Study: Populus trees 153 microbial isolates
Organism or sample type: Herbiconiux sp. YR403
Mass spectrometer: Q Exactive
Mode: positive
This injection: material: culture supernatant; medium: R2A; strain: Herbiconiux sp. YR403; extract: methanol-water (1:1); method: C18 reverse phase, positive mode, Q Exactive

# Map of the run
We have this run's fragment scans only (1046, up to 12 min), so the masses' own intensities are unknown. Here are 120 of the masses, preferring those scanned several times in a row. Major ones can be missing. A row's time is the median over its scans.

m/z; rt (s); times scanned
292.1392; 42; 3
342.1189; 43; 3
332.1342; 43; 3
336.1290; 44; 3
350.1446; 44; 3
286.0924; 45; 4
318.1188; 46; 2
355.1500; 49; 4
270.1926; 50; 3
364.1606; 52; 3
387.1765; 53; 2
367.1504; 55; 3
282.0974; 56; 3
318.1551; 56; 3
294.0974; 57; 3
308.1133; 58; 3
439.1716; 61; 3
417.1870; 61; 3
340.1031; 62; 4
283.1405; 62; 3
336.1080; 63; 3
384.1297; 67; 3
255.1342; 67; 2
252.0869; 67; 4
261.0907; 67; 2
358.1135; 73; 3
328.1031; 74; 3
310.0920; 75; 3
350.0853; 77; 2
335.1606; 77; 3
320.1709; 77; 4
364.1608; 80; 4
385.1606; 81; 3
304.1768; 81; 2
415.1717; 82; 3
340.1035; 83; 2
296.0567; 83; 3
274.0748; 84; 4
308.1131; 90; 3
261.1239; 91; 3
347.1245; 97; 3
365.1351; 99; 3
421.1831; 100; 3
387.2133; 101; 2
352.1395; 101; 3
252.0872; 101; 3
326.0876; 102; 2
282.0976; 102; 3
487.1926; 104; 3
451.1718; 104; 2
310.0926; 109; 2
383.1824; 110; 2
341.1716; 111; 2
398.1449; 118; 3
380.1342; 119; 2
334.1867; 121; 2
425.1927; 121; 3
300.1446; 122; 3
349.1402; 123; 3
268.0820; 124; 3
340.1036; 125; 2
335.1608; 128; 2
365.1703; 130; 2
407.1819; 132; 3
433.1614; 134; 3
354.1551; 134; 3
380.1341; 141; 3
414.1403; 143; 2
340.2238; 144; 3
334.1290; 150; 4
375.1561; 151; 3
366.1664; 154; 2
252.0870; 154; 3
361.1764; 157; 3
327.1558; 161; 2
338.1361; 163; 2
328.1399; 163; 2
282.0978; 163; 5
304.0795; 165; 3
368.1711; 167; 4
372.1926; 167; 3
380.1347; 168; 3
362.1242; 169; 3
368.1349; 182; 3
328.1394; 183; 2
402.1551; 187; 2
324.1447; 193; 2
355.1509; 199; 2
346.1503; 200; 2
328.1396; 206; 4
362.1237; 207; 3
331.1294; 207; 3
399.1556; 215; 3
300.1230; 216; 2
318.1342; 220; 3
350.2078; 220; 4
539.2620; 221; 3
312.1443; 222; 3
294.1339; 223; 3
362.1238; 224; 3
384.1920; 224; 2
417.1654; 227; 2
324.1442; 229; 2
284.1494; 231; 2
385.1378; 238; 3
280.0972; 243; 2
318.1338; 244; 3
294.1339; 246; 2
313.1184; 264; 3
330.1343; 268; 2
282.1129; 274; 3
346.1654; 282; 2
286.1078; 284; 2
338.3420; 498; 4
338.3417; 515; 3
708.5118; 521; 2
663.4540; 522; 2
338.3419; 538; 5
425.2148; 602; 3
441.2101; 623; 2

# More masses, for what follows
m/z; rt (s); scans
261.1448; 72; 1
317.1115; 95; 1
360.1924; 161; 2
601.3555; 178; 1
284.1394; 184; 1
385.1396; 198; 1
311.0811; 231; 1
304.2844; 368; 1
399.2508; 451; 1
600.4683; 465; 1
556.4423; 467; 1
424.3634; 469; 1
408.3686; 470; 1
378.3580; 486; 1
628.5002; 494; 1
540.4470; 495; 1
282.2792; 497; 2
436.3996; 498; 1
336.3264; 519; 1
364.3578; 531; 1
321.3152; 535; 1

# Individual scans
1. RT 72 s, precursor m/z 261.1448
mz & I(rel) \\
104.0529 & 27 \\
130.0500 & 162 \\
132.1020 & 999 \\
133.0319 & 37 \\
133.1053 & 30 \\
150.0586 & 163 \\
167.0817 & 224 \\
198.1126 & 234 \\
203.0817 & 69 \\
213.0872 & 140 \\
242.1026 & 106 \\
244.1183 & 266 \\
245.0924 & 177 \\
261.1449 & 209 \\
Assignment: Likely gamma-Glutamylleucine, CC(C)CC(NC(=O)CCC(N)C(=O)O)C(=O)O or a close isomer (C11H20N2O5, [M+H]+). Class: Carboxylic acids and derivatives.
Peak assignments:
- m/z 130.0500 C5H8NO3+
- m/z 132.1020 C6H14NO2+
- m/z 167.0817 C8H11N2O2+
- m/z 198.1126 C10H16NO3+
- m/z 213.0872 C9H13N2O4+
- m/z 244.1183 C11H18NO5+
- m/z 261.1449 precursor
Possible structures for C11H20N2O5 [M+H]+ (probability):
- 28% gamma-Glutamylleucine, CC(C)CC(NC(=O)CCC(N)C(=O)O)C(=O)O
- 9% gamma-Glu-Ile, CCC(C)C(NC(=O)CCC(N)C(=O)O)C(=O)O
- 63% none of these

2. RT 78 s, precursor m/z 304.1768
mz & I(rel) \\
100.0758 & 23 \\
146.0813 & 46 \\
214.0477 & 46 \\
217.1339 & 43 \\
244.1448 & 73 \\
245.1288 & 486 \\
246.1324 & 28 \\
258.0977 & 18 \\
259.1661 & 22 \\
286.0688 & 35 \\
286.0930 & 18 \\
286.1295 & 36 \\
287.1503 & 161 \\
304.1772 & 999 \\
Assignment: Tentatively N=C(N)NCCCC1NC(=O)C(Cc2ccccc2)NC1=O or a related isomer (C15H21N5O2, [M+H]+). Class: Carboxylic acids and derivatives.
Peak assignments:
- m/z 100.0758 C5H10NO+
- m/z 217.1339 C13H17N2O+
- m/z 244.1448 C14H18N3O+
- m/z 245.1288 C14H17N2O2+
- m/z 287.1503 C15H19N4O2+
- m/z 304.1772 precursor

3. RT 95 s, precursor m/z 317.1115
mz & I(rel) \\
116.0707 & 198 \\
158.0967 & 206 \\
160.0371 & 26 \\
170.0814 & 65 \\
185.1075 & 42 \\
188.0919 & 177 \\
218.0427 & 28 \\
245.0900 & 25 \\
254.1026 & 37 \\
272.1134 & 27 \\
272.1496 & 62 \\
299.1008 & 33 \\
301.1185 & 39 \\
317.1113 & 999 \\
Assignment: Likely Glutamylphenylalanine, NC(CCC(=O)NC(Cc1ccccc1)C(=O)O)C(=O)O or a close isomer (C14H18N2O5, [M+Na]+). A better scan would help confirm this.
Peak assignments:
- m/z 116.0707 C5H10NO2+
- m/z 158.0967 C11H12N+
- m/z 160.0371 C7H7NNaO2+
- m/z 170.0814 C8H12NO3+
- m/z 185.1075 C12H13N2+
- m/z 188.0919 C8H14NO4+
- m/z 218.0427 C9H9NNaO4+
- m/z 245.0900 C11H14N2NaO3+
- m/z 254.1026 C12H16NO5+
- m/z 272.1134 C13H17N2NaO3+•
- m/z 299.1008 C14H16N2NaO4+
- m/z 317.1113 precursor
Possible structures for C14H18N2O5 [M+Na]+ (probability):
- 15% Glutamylphenylalanine, NC(CCC(=O)NC(Cc1ccccc1)C(=O)O)C(=O)O
- 85% none of these

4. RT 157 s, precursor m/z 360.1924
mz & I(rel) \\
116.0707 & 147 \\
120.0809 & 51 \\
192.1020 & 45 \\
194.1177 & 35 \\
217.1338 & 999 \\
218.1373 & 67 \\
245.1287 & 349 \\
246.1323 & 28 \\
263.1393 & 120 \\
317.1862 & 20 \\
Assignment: Likely Pro-Phe-Pro, O=C(NC(Cc1ccccc1)C(=O)N1CCCC1C(=O)O)C1CCCN1 or a close isomer (C19H25N3O4, [M+H]+). Class: Polypeptides.
Peak assignments:
- m/z 116.0707 C5H10NO2+
- m/z 120.0809 C8H10N+
- m/z 192.1020 C11H14NO2+
- m/z 217.1338 C13H17N2O+
- m/z 245.1287 C14H17N2O2+
- m/z 263.1393 C14H19N2O3+

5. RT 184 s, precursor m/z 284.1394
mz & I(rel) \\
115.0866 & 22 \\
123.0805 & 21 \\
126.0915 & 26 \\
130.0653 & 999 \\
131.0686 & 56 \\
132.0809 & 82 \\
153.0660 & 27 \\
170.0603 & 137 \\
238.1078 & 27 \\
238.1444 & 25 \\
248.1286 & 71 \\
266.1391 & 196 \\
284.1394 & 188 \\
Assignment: [M+H]+ of C16H17N3O2. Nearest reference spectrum cyclo(L-Trp-L-Pro), N1C(=O)C2CCCN2C(=O)C1Cc1c[nH]c2ccccc12; the fit is partial, so an isomer is as likely. Belongs to Organic acids and derivatives > Carboxylic acids and derivatives.
Peak assignments:
- m/z 115.0866 C5H11N2O+
- m/z 130.0653 C9H8N+
- m/z 132.0809 C9H10N+
- m/z 153.0660 C7H9N2O2+
- m/z 170.0603 C11H8NO+
- m/z 284.1394 precursor

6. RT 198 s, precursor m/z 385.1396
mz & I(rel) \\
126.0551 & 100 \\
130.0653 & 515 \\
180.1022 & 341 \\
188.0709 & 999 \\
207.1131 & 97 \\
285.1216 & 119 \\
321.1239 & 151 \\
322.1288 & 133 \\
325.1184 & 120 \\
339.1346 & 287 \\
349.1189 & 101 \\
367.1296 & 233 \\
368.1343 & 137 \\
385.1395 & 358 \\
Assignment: Likely O=C(O)C(Cc1ccc(O)c(O)c1)NC(Cc1c[nH]c2ccccc12)C(=O)O or a close isomer (C20H20N2O6, [M+H]+).
Peak assignments:
- m/z 130.0653 C9H8N+
- m/z 180.1022 C10H14NO2+
- m/z 188.0709 C11H10NO2+
- m/z 207.1131 C11H15N2O2+
- m/z 321.1239 C19H17N2O3+
- m/z 325.1184 C18H17N2O4+
- m/z 339.1346 C19H19N2O4+
- m/z 349.1189 C20H17N2O4+
- m/z 367.1296 C20H19N2O5+
- m/z 385.1395 precursor
Possible structures for C20H20N2O6 [M+H]+ (probability):
- 50% O=C(O)C(Cc1ccc(O)c(O)c1)NC(Cc1c[nH]c2ccccc12)C(=O)O
- 3% O=C(O)C1=CC(=CCC(Cc2c[nH]c3ccccc23)C(=O)O)CC(C(=O)O)N1 (in silico)
- 47% none of these

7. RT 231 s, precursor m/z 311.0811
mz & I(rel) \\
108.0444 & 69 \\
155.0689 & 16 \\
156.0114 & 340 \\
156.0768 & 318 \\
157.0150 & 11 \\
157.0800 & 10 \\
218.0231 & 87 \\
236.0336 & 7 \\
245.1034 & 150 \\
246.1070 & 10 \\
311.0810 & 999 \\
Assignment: C12H14N4O4S, seen as [M+H]+. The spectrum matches Sulfadimethoxine, COc1cc(NS(=O)(=O)c2ccc(N)cc2)nc(OC)n1 (MSI level 2).
Peak assignments:
- m/z 108.0444 C6H6NO+
- m/z 156.0114 C6H6NO2S+ from *S(=O)(=O)c1ccc(N)cc1
- m/z 156.0768 C6H10N3O2+ from *Nc1cc(OC)nc(OC)n1
- m/z 218.0231 C6H8N3O4S+ from *S(=O)(=O)Nc1cc(OC)nc(OC)n1
- m/z 245.1034 C12H13N4O2+
- m/z 311.0810 precursor

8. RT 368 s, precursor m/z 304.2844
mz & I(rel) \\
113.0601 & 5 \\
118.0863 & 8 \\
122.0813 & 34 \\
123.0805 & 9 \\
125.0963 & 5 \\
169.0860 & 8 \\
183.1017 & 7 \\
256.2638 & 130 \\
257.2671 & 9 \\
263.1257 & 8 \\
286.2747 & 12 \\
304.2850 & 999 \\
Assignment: Tentatively N,N-bis(2-hydroxyethyl)tridecan-1-amine oxide, CCCCCCCCCCCCC[N+]([O-])(CCO)CCO or a related isomer (C17H37NO3, [M+H]+). Class: Organonitrogen compounds.
Peak assignments:
- m/z 118.0863 C5H12NO2+
- m/z 122.0813 C4H12NO3+
- m/z 123.0805 C8H11O+
- m/z 256.2638 C16H34NO+
- m/z 286.2747 C17H36NO2+
- m/z 304.2850 precursor

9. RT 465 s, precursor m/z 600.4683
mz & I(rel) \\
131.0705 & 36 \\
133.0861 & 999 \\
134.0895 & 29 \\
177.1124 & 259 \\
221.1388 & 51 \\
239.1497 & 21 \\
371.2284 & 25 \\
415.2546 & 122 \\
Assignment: Likely Polidocanol, CCCCCCCCCCCCOCCOCCOCCOCCOCCOCCOCCOCCOCCO or a close isomer (C30H62O10, [M+NH4]+). Class: Organooxygen compounds.
Peak assignments:
- m/z 133.0861 C6H13O3+
- m/z 177.1124 C8H17O4+
- m/z 221.1388 C10H21O5+
- m/z 415.2546 C18H39O10+

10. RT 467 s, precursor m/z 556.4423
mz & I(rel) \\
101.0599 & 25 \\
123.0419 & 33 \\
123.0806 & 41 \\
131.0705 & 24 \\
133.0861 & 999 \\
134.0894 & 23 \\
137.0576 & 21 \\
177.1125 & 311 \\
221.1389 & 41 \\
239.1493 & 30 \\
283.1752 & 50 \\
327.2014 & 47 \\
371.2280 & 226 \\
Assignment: Tentatively Octaethylene glycol monododecyl ether, CCCCCCCCCCCCOCCOCCOCCOCCOCCOCCOCCOCCO or a related isomer (C28H58O9, [M+NH4]+). Class: Organooxygen compounds.
Peak assignments:
- m/z 123.0806 C8H11O+
- m/z 133.0861 C6H13O3+
- m/z 177.1125 C8H17O4+
- m/z 221.1389 C10H21O5+
- m/z 283.1752 C12H27O7+
- m/z 327.2014 C14H31O8+
- m/z 371.2280 C16H35O9+

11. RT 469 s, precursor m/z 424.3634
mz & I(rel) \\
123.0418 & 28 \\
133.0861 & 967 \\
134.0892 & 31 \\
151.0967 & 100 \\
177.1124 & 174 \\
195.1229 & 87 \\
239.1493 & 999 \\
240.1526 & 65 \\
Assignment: Likely Laureth-5, CCCCCCCCCCCCOCCOCCOCCOCCOCCO or a close isomer (C22H46O6, [M+NH4]+). Class: Organooxygen compounds.
Peak assignments:
- m/z 151.0967 C6H15O4+
- m/z 195.1229 C8H19O5+
- m/z 239.1493 C10H23O6+
Possible structures for C22H46O6 [M+NH4]+ (probability):
- 44% Laureth-5, CCCCCCCCCCCCOCCOCCOCCOCCOCCO
- 17% CCCCCCCCCCC(C)OCCOCCOCCOCCOCCO
- 4% CCCCCCCCCC(CC)OCCOCCOCCOCCOCCO
- 3% CCCCCCCC(CCCC)OCCOCCOCCOCCOCCO
- 32% none of these

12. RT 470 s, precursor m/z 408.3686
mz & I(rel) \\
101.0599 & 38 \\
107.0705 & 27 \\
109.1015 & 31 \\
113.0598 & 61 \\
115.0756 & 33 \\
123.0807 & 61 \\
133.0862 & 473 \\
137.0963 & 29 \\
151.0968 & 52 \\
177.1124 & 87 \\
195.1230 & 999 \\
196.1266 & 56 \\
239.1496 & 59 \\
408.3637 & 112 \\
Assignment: Tentatively 2-[2-[2-(2-tetradecoxyethoxy)ethoxy]ethoxy]ethanol, CCCCCCCCCCCCCCOCCOCCOCCOCCO or a related isomer (C22H46O5, [M+NH4]+). Class: Organooxygen compounds.
Peak assignments:
- m/z 113.0598 C6H9O2+
- m/z 123.0807 C8H11O+
- m/z 151.0968 C6H15O4+
- m/z 195.1230 C8H19O5+

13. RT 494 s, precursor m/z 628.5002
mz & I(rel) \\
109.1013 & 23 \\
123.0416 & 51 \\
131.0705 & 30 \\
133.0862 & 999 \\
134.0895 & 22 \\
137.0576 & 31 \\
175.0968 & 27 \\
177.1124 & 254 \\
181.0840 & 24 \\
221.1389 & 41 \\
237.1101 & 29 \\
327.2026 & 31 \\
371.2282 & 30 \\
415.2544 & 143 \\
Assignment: Tentatively CCCCCCCCCCCCCCOCCOCCOCCOCCOCCOCCOCCOCCOCCO or a related isomer (C32H66O10, [M+NH4]+). Class: Organooxygen compounds.
Peak assignments:
- m/z 133.0862 C6H13O3+
- m/z 177.1124 C8H17O4+
- m/z 221.1389 C10H21O5+
- m/z 415.2544 C18H39O10+

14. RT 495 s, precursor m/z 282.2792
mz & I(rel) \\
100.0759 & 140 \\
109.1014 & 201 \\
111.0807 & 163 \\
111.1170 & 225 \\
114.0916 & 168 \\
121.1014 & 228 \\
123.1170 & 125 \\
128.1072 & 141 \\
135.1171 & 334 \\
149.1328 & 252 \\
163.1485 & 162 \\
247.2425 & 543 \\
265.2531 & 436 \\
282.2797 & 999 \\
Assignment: A weak lead: FA 18:1 amide, C18H35NO, [M+H]+.
Peak assignments:
- m/z 100.0759 C5H10NO+
- m/z 109.1014 C8H13+
- m/z 111.0807 C7H11O+
- m/z 111.1170 C8H15+
- m/z 114.0916 C6H12NO+
- m/z 121.1014 C9H13+
- m/z 123.1170 C9H15+
- m/z 128.1072 C7H14NO+
- m/z 135.1171 C10H15+
- m/z 149.1328 C11H17+
- m/z 247.2425 C18H31+
- m/z 265.2531 C18H33O+
- m/z 282.2797 precursor

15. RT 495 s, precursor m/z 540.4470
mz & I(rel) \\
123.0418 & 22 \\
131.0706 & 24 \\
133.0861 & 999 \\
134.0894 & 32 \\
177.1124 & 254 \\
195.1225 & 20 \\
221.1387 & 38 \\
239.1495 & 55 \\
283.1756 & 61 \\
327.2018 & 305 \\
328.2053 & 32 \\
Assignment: Tentatively CCCCCCCCCCCCCCOCCOCCOCCOCCOCCOCCOCCO or a related isomer (C28H58O8, [M+NH4]+). Class: Organooxygen compounds.
Peak assignments:
- m/z 239.1495 C10H23O6+
- m/z 283.1756 C12H27O7+
- m/z 327.2018 C14H31O8+

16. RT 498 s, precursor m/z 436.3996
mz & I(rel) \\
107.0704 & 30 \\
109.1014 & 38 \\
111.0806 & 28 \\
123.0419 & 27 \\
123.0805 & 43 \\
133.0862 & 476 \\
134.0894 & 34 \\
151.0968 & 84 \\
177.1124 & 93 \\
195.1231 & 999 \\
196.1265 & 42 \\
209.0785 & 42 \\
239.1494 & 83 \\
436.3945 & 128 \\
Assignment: Tentatively 2-[2-[2-(2-hexadecoxyethoxy)ethoxy]ethoxy]ethanol, CCCCCCCCCCCCCCCCOCCOCCOCCOCCO or a related isomer (C24H50O5, [M+NH4]+). Class: Organooxygen compounds.
Peak assignments:
- m/z 123.0805 C8H11O+
- m/z 151.0968 C6H15O4+
- m/z 195.1231 C8H19O5+

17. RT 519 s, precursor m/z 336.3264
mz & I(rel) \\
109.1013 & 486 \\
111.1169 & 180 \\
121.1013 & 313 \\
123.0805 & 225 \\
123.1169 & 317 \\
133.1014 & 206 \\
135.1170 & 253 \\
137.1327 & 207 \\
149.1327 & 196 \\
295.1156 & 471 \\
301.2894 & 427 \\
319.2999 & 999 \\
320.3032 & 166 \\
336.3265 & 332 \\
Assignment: Likely the lipid FA 22:2 amide (C22H41NO, [M+H]+).
Peak assignments:
- m/z 109.1013 C8H13+
- m/z 111.1169 C8H15+
- m/z 121.1013 C9H13+
- m/z 123.0805 C8H11O+
- m/z 123.1169 C9H15+
- m/z 133.1014 C10H13+
- m/z 135.1170 C10H15+
- m/z 137.1327 C10H17+
- m/z 149.1327 C11H17+
- m/z 301.2894 C22H37+
- m/z 319.2999 C22H39O+
- m/z 336.3265 precursor

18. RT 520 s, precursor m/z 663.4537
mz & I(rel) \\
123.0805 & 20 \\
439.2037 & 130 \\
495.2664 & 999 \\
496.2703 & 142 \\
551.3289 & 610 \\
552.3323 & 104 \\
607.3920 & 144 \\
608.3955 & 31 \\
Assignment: [M+H]+ of Tris(2,4-di-tert-butylphenyl)phosphate (C42H63O4P); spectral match. c1cc(C(C)(C)C)cc(C(C)(C)C)c1OP(=O)(Oc1ccc(C(C)(C)C)cc1C(C)(C)C)Oc1ccc(C(C)(C)C)cc1C(C)(C)C.
Peak assignments:
- m/z 439.2037 C26H32O4P+
- m/z 495.2664 C30H40O4P+
- m/z 551.3289 C34H48O4P+
- m/z 607.3920 C38H56O4P+

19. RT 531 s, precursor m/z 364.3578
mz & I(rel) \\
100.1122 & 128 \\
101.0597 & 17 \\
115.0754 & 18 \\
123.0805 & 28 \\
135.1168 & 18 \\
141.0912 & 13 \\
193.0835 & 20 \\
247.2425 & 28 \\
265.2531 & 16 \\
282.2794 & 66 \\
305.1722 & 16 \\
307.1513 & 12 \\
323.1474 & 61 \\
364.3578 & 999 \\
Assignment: A weak lead: FA 18:1 amide of cyclohexylamine, C24H45NO, [M+H]+.
Peak assignments:
- m/z 100.1122 C6H14N+
- m/z 123.0805 C8H11O+
- m/z 135.1168 C10H15+
- m/z 247.2425 C18H31+
- m/z 265.2531 C18H33O+
- m/z 282.2794 C18H36NO+
- m/z 364.3578 precursor

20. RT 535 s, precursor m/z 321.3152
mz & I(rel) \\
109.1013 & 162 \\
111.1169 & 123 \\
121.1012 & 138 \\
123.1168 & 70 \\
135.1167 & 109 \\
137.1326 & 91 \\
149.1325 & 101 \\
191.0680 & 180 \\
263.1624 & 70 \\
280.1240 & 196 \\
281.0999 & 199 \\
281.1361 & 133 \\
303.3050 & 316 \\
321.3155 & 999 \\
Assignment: A weak lead: FA 22:1, C22H42O2, [M+H-H2O]+.
Peak assignments:
- m/z 109.1013 C8H13+
- m/z 111.1169 C8H15+
- m/z 121.1012 C9H13+
- m/z 123.1168 C9H15+
- m/z 135.1167 C10H15+
- m/z 137.1326 C10H17+
- m/z 149.1325 C11H17+
- m/z 303.3050 C22H39+
- m/z 321.3155 precursor

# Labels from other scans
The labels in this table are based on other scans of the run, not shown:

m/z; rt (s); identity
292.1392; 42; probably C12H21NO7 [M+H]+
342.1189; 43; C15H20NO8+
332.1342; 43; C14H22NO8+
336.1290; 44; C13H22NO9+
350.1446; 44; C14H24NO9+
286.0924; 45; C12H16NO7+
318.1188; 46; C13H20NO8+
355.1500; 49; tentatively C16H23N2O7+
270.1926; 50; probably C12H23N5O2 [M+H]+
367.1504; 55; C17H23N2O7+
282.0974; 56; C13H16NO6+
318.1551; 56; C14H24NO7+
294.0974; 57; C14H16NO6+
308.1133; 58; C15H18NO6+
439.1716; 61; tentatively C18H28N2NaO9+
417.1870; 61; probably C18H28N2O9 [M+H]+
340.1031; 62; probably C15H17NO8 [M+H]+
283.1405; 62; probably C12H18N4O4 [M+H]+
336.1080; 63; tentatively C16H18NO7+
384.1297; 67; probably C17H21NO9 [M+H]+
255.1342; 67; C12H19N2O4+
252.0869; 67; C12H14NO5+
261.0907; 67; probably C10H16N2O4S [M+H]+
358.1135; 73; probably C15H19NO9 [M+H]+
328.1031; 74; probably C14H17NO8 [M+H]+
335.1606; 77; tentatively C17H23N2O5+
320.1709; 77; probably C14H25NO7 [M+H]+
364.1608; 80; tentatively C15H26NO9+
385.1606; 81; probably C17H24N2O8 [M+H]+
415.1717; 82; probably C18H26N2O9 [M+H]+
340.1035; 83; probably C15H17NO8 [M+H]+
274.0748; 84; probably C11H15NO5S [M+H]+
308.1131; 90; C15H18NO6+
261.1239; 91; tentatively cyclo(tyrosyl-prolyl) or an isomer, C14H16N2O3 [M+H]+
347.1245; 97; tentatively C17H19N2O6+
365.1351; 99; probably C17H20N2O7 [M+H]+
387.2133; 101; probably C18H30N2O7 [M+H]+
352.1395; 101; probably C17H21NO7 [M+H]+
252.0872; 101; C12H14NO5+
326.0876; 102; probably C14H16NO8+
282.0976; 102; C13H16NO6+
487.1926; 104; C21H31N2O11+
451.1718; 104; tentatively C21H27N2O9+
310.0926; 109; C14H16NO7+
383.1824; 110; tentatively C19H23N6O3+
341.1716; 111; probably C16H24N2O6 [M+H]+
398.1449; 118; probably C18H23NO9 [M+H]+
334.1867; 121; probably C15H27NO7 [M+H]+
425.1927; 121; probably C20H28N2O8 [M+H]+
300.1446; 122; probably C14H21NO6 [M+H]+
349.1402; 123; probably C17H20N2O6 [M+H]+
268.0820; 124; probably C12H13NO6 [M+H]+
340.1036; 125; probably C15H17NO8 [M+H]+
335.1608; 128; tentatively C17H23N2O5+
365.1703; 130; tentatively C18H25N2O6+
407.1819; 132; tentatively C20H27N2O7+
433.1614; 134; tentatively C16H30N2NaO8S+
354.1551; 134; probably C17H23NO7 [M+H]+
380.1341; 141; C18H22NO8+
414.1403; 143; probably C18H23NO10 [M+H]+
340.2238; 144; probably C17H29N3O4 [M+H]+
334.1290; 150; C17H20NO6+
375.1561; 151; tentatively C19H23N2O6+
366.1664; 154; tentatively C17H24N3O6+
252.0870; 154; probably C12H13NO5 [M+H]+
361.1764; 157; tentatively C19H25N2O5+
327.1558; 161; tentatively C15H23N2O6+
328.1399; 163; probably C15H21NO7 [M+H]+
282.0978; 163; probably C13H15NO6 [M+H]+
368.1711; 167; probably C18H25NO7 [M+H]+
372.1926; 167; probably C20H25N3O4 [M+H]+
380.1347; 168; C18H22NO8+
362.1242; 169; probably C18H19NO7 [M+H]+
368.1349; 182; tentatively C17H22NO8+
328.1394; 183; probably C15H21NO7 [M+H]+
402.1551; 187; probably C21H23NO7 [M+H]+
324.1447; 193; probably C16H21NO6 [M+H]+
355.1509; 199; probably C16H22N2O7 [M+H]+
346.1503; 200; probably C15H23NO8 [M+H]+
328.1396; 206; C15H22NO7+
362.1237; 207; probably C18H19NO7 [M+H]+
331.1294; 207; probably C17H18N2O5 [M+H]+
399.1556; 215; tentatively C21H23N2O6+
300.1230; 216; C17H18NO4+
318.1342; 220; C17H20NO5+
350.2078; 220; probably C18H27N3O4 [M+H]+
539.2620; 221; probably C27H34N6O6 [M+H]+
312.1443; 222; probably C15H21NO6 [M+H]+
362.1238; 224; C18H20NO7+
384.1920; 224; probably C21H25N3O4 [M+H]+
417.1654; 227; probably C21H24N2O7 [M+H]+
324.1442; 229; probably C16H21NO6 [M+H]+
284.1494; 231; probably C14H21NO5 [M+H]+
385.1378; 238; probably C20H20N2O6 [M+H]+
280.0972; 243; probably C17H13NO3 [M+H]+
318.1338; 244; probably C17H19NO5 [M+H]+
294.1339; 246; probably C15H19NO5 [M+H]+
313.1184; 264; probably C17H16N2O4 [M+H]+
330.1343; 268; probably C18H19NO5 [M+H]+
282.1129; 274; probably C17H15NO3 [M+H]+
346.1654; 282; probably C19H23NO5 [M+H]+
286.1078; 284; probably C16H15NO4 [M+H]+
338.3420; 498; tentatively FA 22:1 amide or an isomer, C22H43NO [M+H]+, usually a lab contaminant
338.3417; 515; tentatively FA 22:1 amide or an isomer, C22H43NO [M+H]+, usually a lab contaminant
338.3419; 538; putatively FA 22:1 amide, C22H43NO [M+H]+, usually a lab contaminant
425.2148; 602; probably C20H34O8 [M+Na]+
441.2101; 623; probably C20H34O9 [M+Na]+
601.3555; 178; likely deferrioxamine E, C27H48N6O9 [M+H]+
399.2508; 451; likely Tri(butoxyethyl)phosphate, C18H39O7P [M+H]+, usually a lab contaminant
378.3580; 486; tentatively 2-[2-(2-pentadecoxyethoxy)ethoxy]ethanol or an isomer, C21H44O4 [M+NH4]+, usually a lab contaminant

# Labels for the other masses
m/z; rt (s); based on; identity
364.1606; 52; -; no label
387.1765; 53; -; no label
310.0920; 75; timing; probably [M+H-H2O]+ of the molecule that gives 328.1031 (C14H17NO8)
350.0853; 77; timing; probably [M+Na]+ of the molecule that gives 328.1031 (C14H17NO8)
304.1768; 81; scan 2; tentatively N=C(N)NCCCC1NC(=O)C(Cc2ccccc2)NC1=O or an isomer, C15H21N5O2 [M+H]+
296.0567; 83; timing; probably [M+Na]+ of the molecule that gives 274.0748 (C11H15NO5S)
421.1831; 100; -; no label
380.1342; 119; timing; probably [M+H-H2O]+ of the molecule that gives 398.1449 (C18H23NO9)
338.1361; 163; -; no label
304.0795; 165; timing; probably [M+Na]+ of the molecule that gives 282.0978 (C13H15NO6)
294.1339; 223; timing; probably [M+H-H2O]+ of the molecule that gives 312.1443 (C15H21NO6)
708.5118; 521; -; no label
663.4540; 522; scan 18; putatively Tris(2,4-di-tert-butylphenyl)phosphate, C42H63O4P [M+H]+, usually a lab contaminant
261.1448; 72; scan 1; likely gamma-Glutamylleucine or an isomer, C11H20N2O5 [M+H]+
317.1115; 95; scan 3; likely Glutamylphenylalanine or an isomer, C14H18N2O5 [M+Na]+
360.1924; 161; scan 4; likely Pro-Phe-Pro or an isomer, C19H25N3O4 [M+H]+
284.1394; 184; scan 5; tentatively cyclo(L-Trp-L-Pro) or an isomer, C16H17N3O2 [M+H]+
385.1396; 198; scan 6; likely O=C(O)C(Cc1ccc(O)c(O)c1)NC(Cc1c[nH]c2ccccc12)C(=O)O or an isomer, C20H20N2O6 [M+H]+
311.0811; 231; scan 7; putatively Sulfadimethoxine, C12H14N4O4S [M+H]+, often an added standard
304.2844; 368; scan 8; tentatively N,N-bis(2-hydroxyethyl)tridecan-1-amine oxide or an isomer, C17H37NO3 [M+H]+, usually a lab contaminant
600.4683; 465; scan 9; likely Polidocanol or an isomer, C30H62O10 [M+NH4]+, usually a lab contaminant
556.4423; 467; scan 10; tentatively Octaethylene glycol monododecyl ether or an isomer, C28H58O9 [M+NH4]+, usually a lab contaminant
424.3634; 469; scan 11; likely Laureth-5 or an isomer, C22H46O6 [M+NH4]+, usually a lab contaminant
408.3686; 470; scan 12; tentatively 2-[2-[2-(2-tetradecoxyethoxy)ethoxy]ethoxy]ethanol or an isomer, C22H46O5 [M+NH4]+, usually a lab contaminant
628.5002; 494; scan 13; tentatively CCCCCCCCCCCCCCOCCOCCOCCOCCOCCOCCOCCOCCOCCO or an isomer, C32H66O10 [M+NH4]+, usually a lab contaminant
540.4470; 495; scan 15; tentatively CCCCCCCCCCCCCCOCCOCCOCCOCCOCCOCCOCCO or an isomer, C28H58O8 [M+NH4]+, usually a lab contaminant
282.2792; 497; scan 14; tentatively FA 18:1 amide, C18H35NO [M+H]+, usually a lab contaminant
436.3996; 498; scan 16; tentatively 2-[2-[2-(2-hexadecoxyethoxy)ethoxy]ethoxy]ethanol or an isomer, C24H50O5 [M+NH4]+, usually a lab contaminant
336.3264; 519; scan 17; likely FA 22:2 amide, C22H41NO [M+H]+, usually a lab contaminant
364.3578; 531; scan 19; tentatively FA 18:1 amide of cyclohexylamine, C24H45NO [M+H]+, usually a lab contaminant
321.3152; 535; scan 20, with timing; tentatively FA 22:1, C22H42O2 [M+H-H2O]+, though it may just be [M+H-NH3]+ of the molecule that gives 338.3419 (putatively FA 22:1 amide), usually a lab contaminant

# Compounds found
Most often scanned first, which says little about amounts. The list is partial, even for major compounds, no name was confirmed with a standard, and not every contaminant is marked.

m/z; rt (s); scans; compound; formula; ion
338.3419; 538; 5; putatively FA 22:1 amide, usually a lab contaminant; C22H43NO; [M+H]+
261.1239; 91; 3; tentatively cyclo(tyrosyl-prolyl) or an isomer; C14H16N2O3; [M+H]+
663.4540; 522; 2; putatively Tris(2,4-di-tert-butylphenyl)phosphate, usually a lab contaminant; C42H63O4P; [M+H]+
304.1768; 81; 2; tentatively N=C(N)NCCCC1NC(=O)C(Cc2ccccc2)NC1=O or an isomer; C15H21N5O2; [M+H]+
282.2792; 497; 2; tentatively FA 18:1 amide, usually a lab contaminant; C18H35NO; [M+H]+
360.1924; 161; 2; likely Pro-Phe-Pro or an isomer; C19H25N3O4; [M+H]+
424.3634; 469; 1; likely Laureth-5 or an isomer, usually a lab contaminant; C22H46O6; [M+NH4]+
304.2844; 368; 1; tentatively N,N-bis(2-hydroxyethyl)tridecan-1-amine oxide or an isomer, usually a lab contaminant; C17H37NO3; [M+H]+
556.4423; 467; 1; tentatively Octaethylene glycol monododecyl ether or an isomer, usually a lab contaminant; C28H58O9; [M+NH4]+
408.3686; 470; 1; tentatively 2-[2-[2-(2-tetradecoxyethoxy)ethoxy]ethoxy]ethanol or an isomer, usually a lab contaminant; C22H46O5; [M+NH4]+
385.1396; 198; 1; likely O=C(O)C(Cc1ccc(O)c(O)c1)NC(Cc1c[nH]c2ccccc12)C(=O)O or an isomer; C20H20N2O6; [M+H]+
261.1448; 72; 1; likely gamma-Glutamylleucine or an isomer; C11H20N2O5; [M+H]+
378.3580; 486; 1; tentatively 2-[2-(2-pentadecoxyethoxy)ethoxy]ethanol or an isomer, usually a lab contaminant; C21H44O4; [M+NH4]+
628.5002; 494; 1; tentatively CCCCCCCCCCCCCCOCCOCCOCCOCCOCCOCCOCCOCCOCCO or an isomer, usually a lab contaminant; C32H66O10; [M+NH4]+
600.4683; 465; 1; likely Polidocanol or an isomer, usually a lab contaminant; C30H62O10; [M+NH4]+
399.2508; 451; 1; likely Tri(butoxyethyl)phosphate, usually a lab contaminant; C18H39O7P; [M+H]+
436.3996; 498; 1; tentatively 2-[2-[2-(2-hexadecoxyethoxy)ethoxy]ethoxy]ethanol or an isomer, usually a lab contaminant; C24H50O5; [M+NH4]+
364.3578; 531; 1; tentatively FA 18:1 amide of cyclohexylamine, usually a lab contaminant; C24H45NO; [M+H]+
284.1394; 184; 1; tentatively cyclo(L-Trp-L-Pro) or an isomer; C16H17N3O2; [M+H]+
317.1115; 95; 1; likely Glutamylphenylalanine or an isomer; C14H18N2O5; [M+Na]+
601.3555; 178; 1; likely deferrioxamine E; C27H48N6O9; [M+H]+
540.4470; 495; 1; tentatively CCCCCCCCCCCCCCOCCOCCOCCOCCOCCOCCOCCO or an isomer, usually a lab contaminant; C28H58O8; [M+NH4]+
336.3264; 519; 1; likely FA 22:2 amide, usually a lab contaminant; C22H41NO; [M+H]+
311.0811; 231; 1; putatively Sulfadimethoxine, often an added standard; C12H14N4O4S; [M+H]+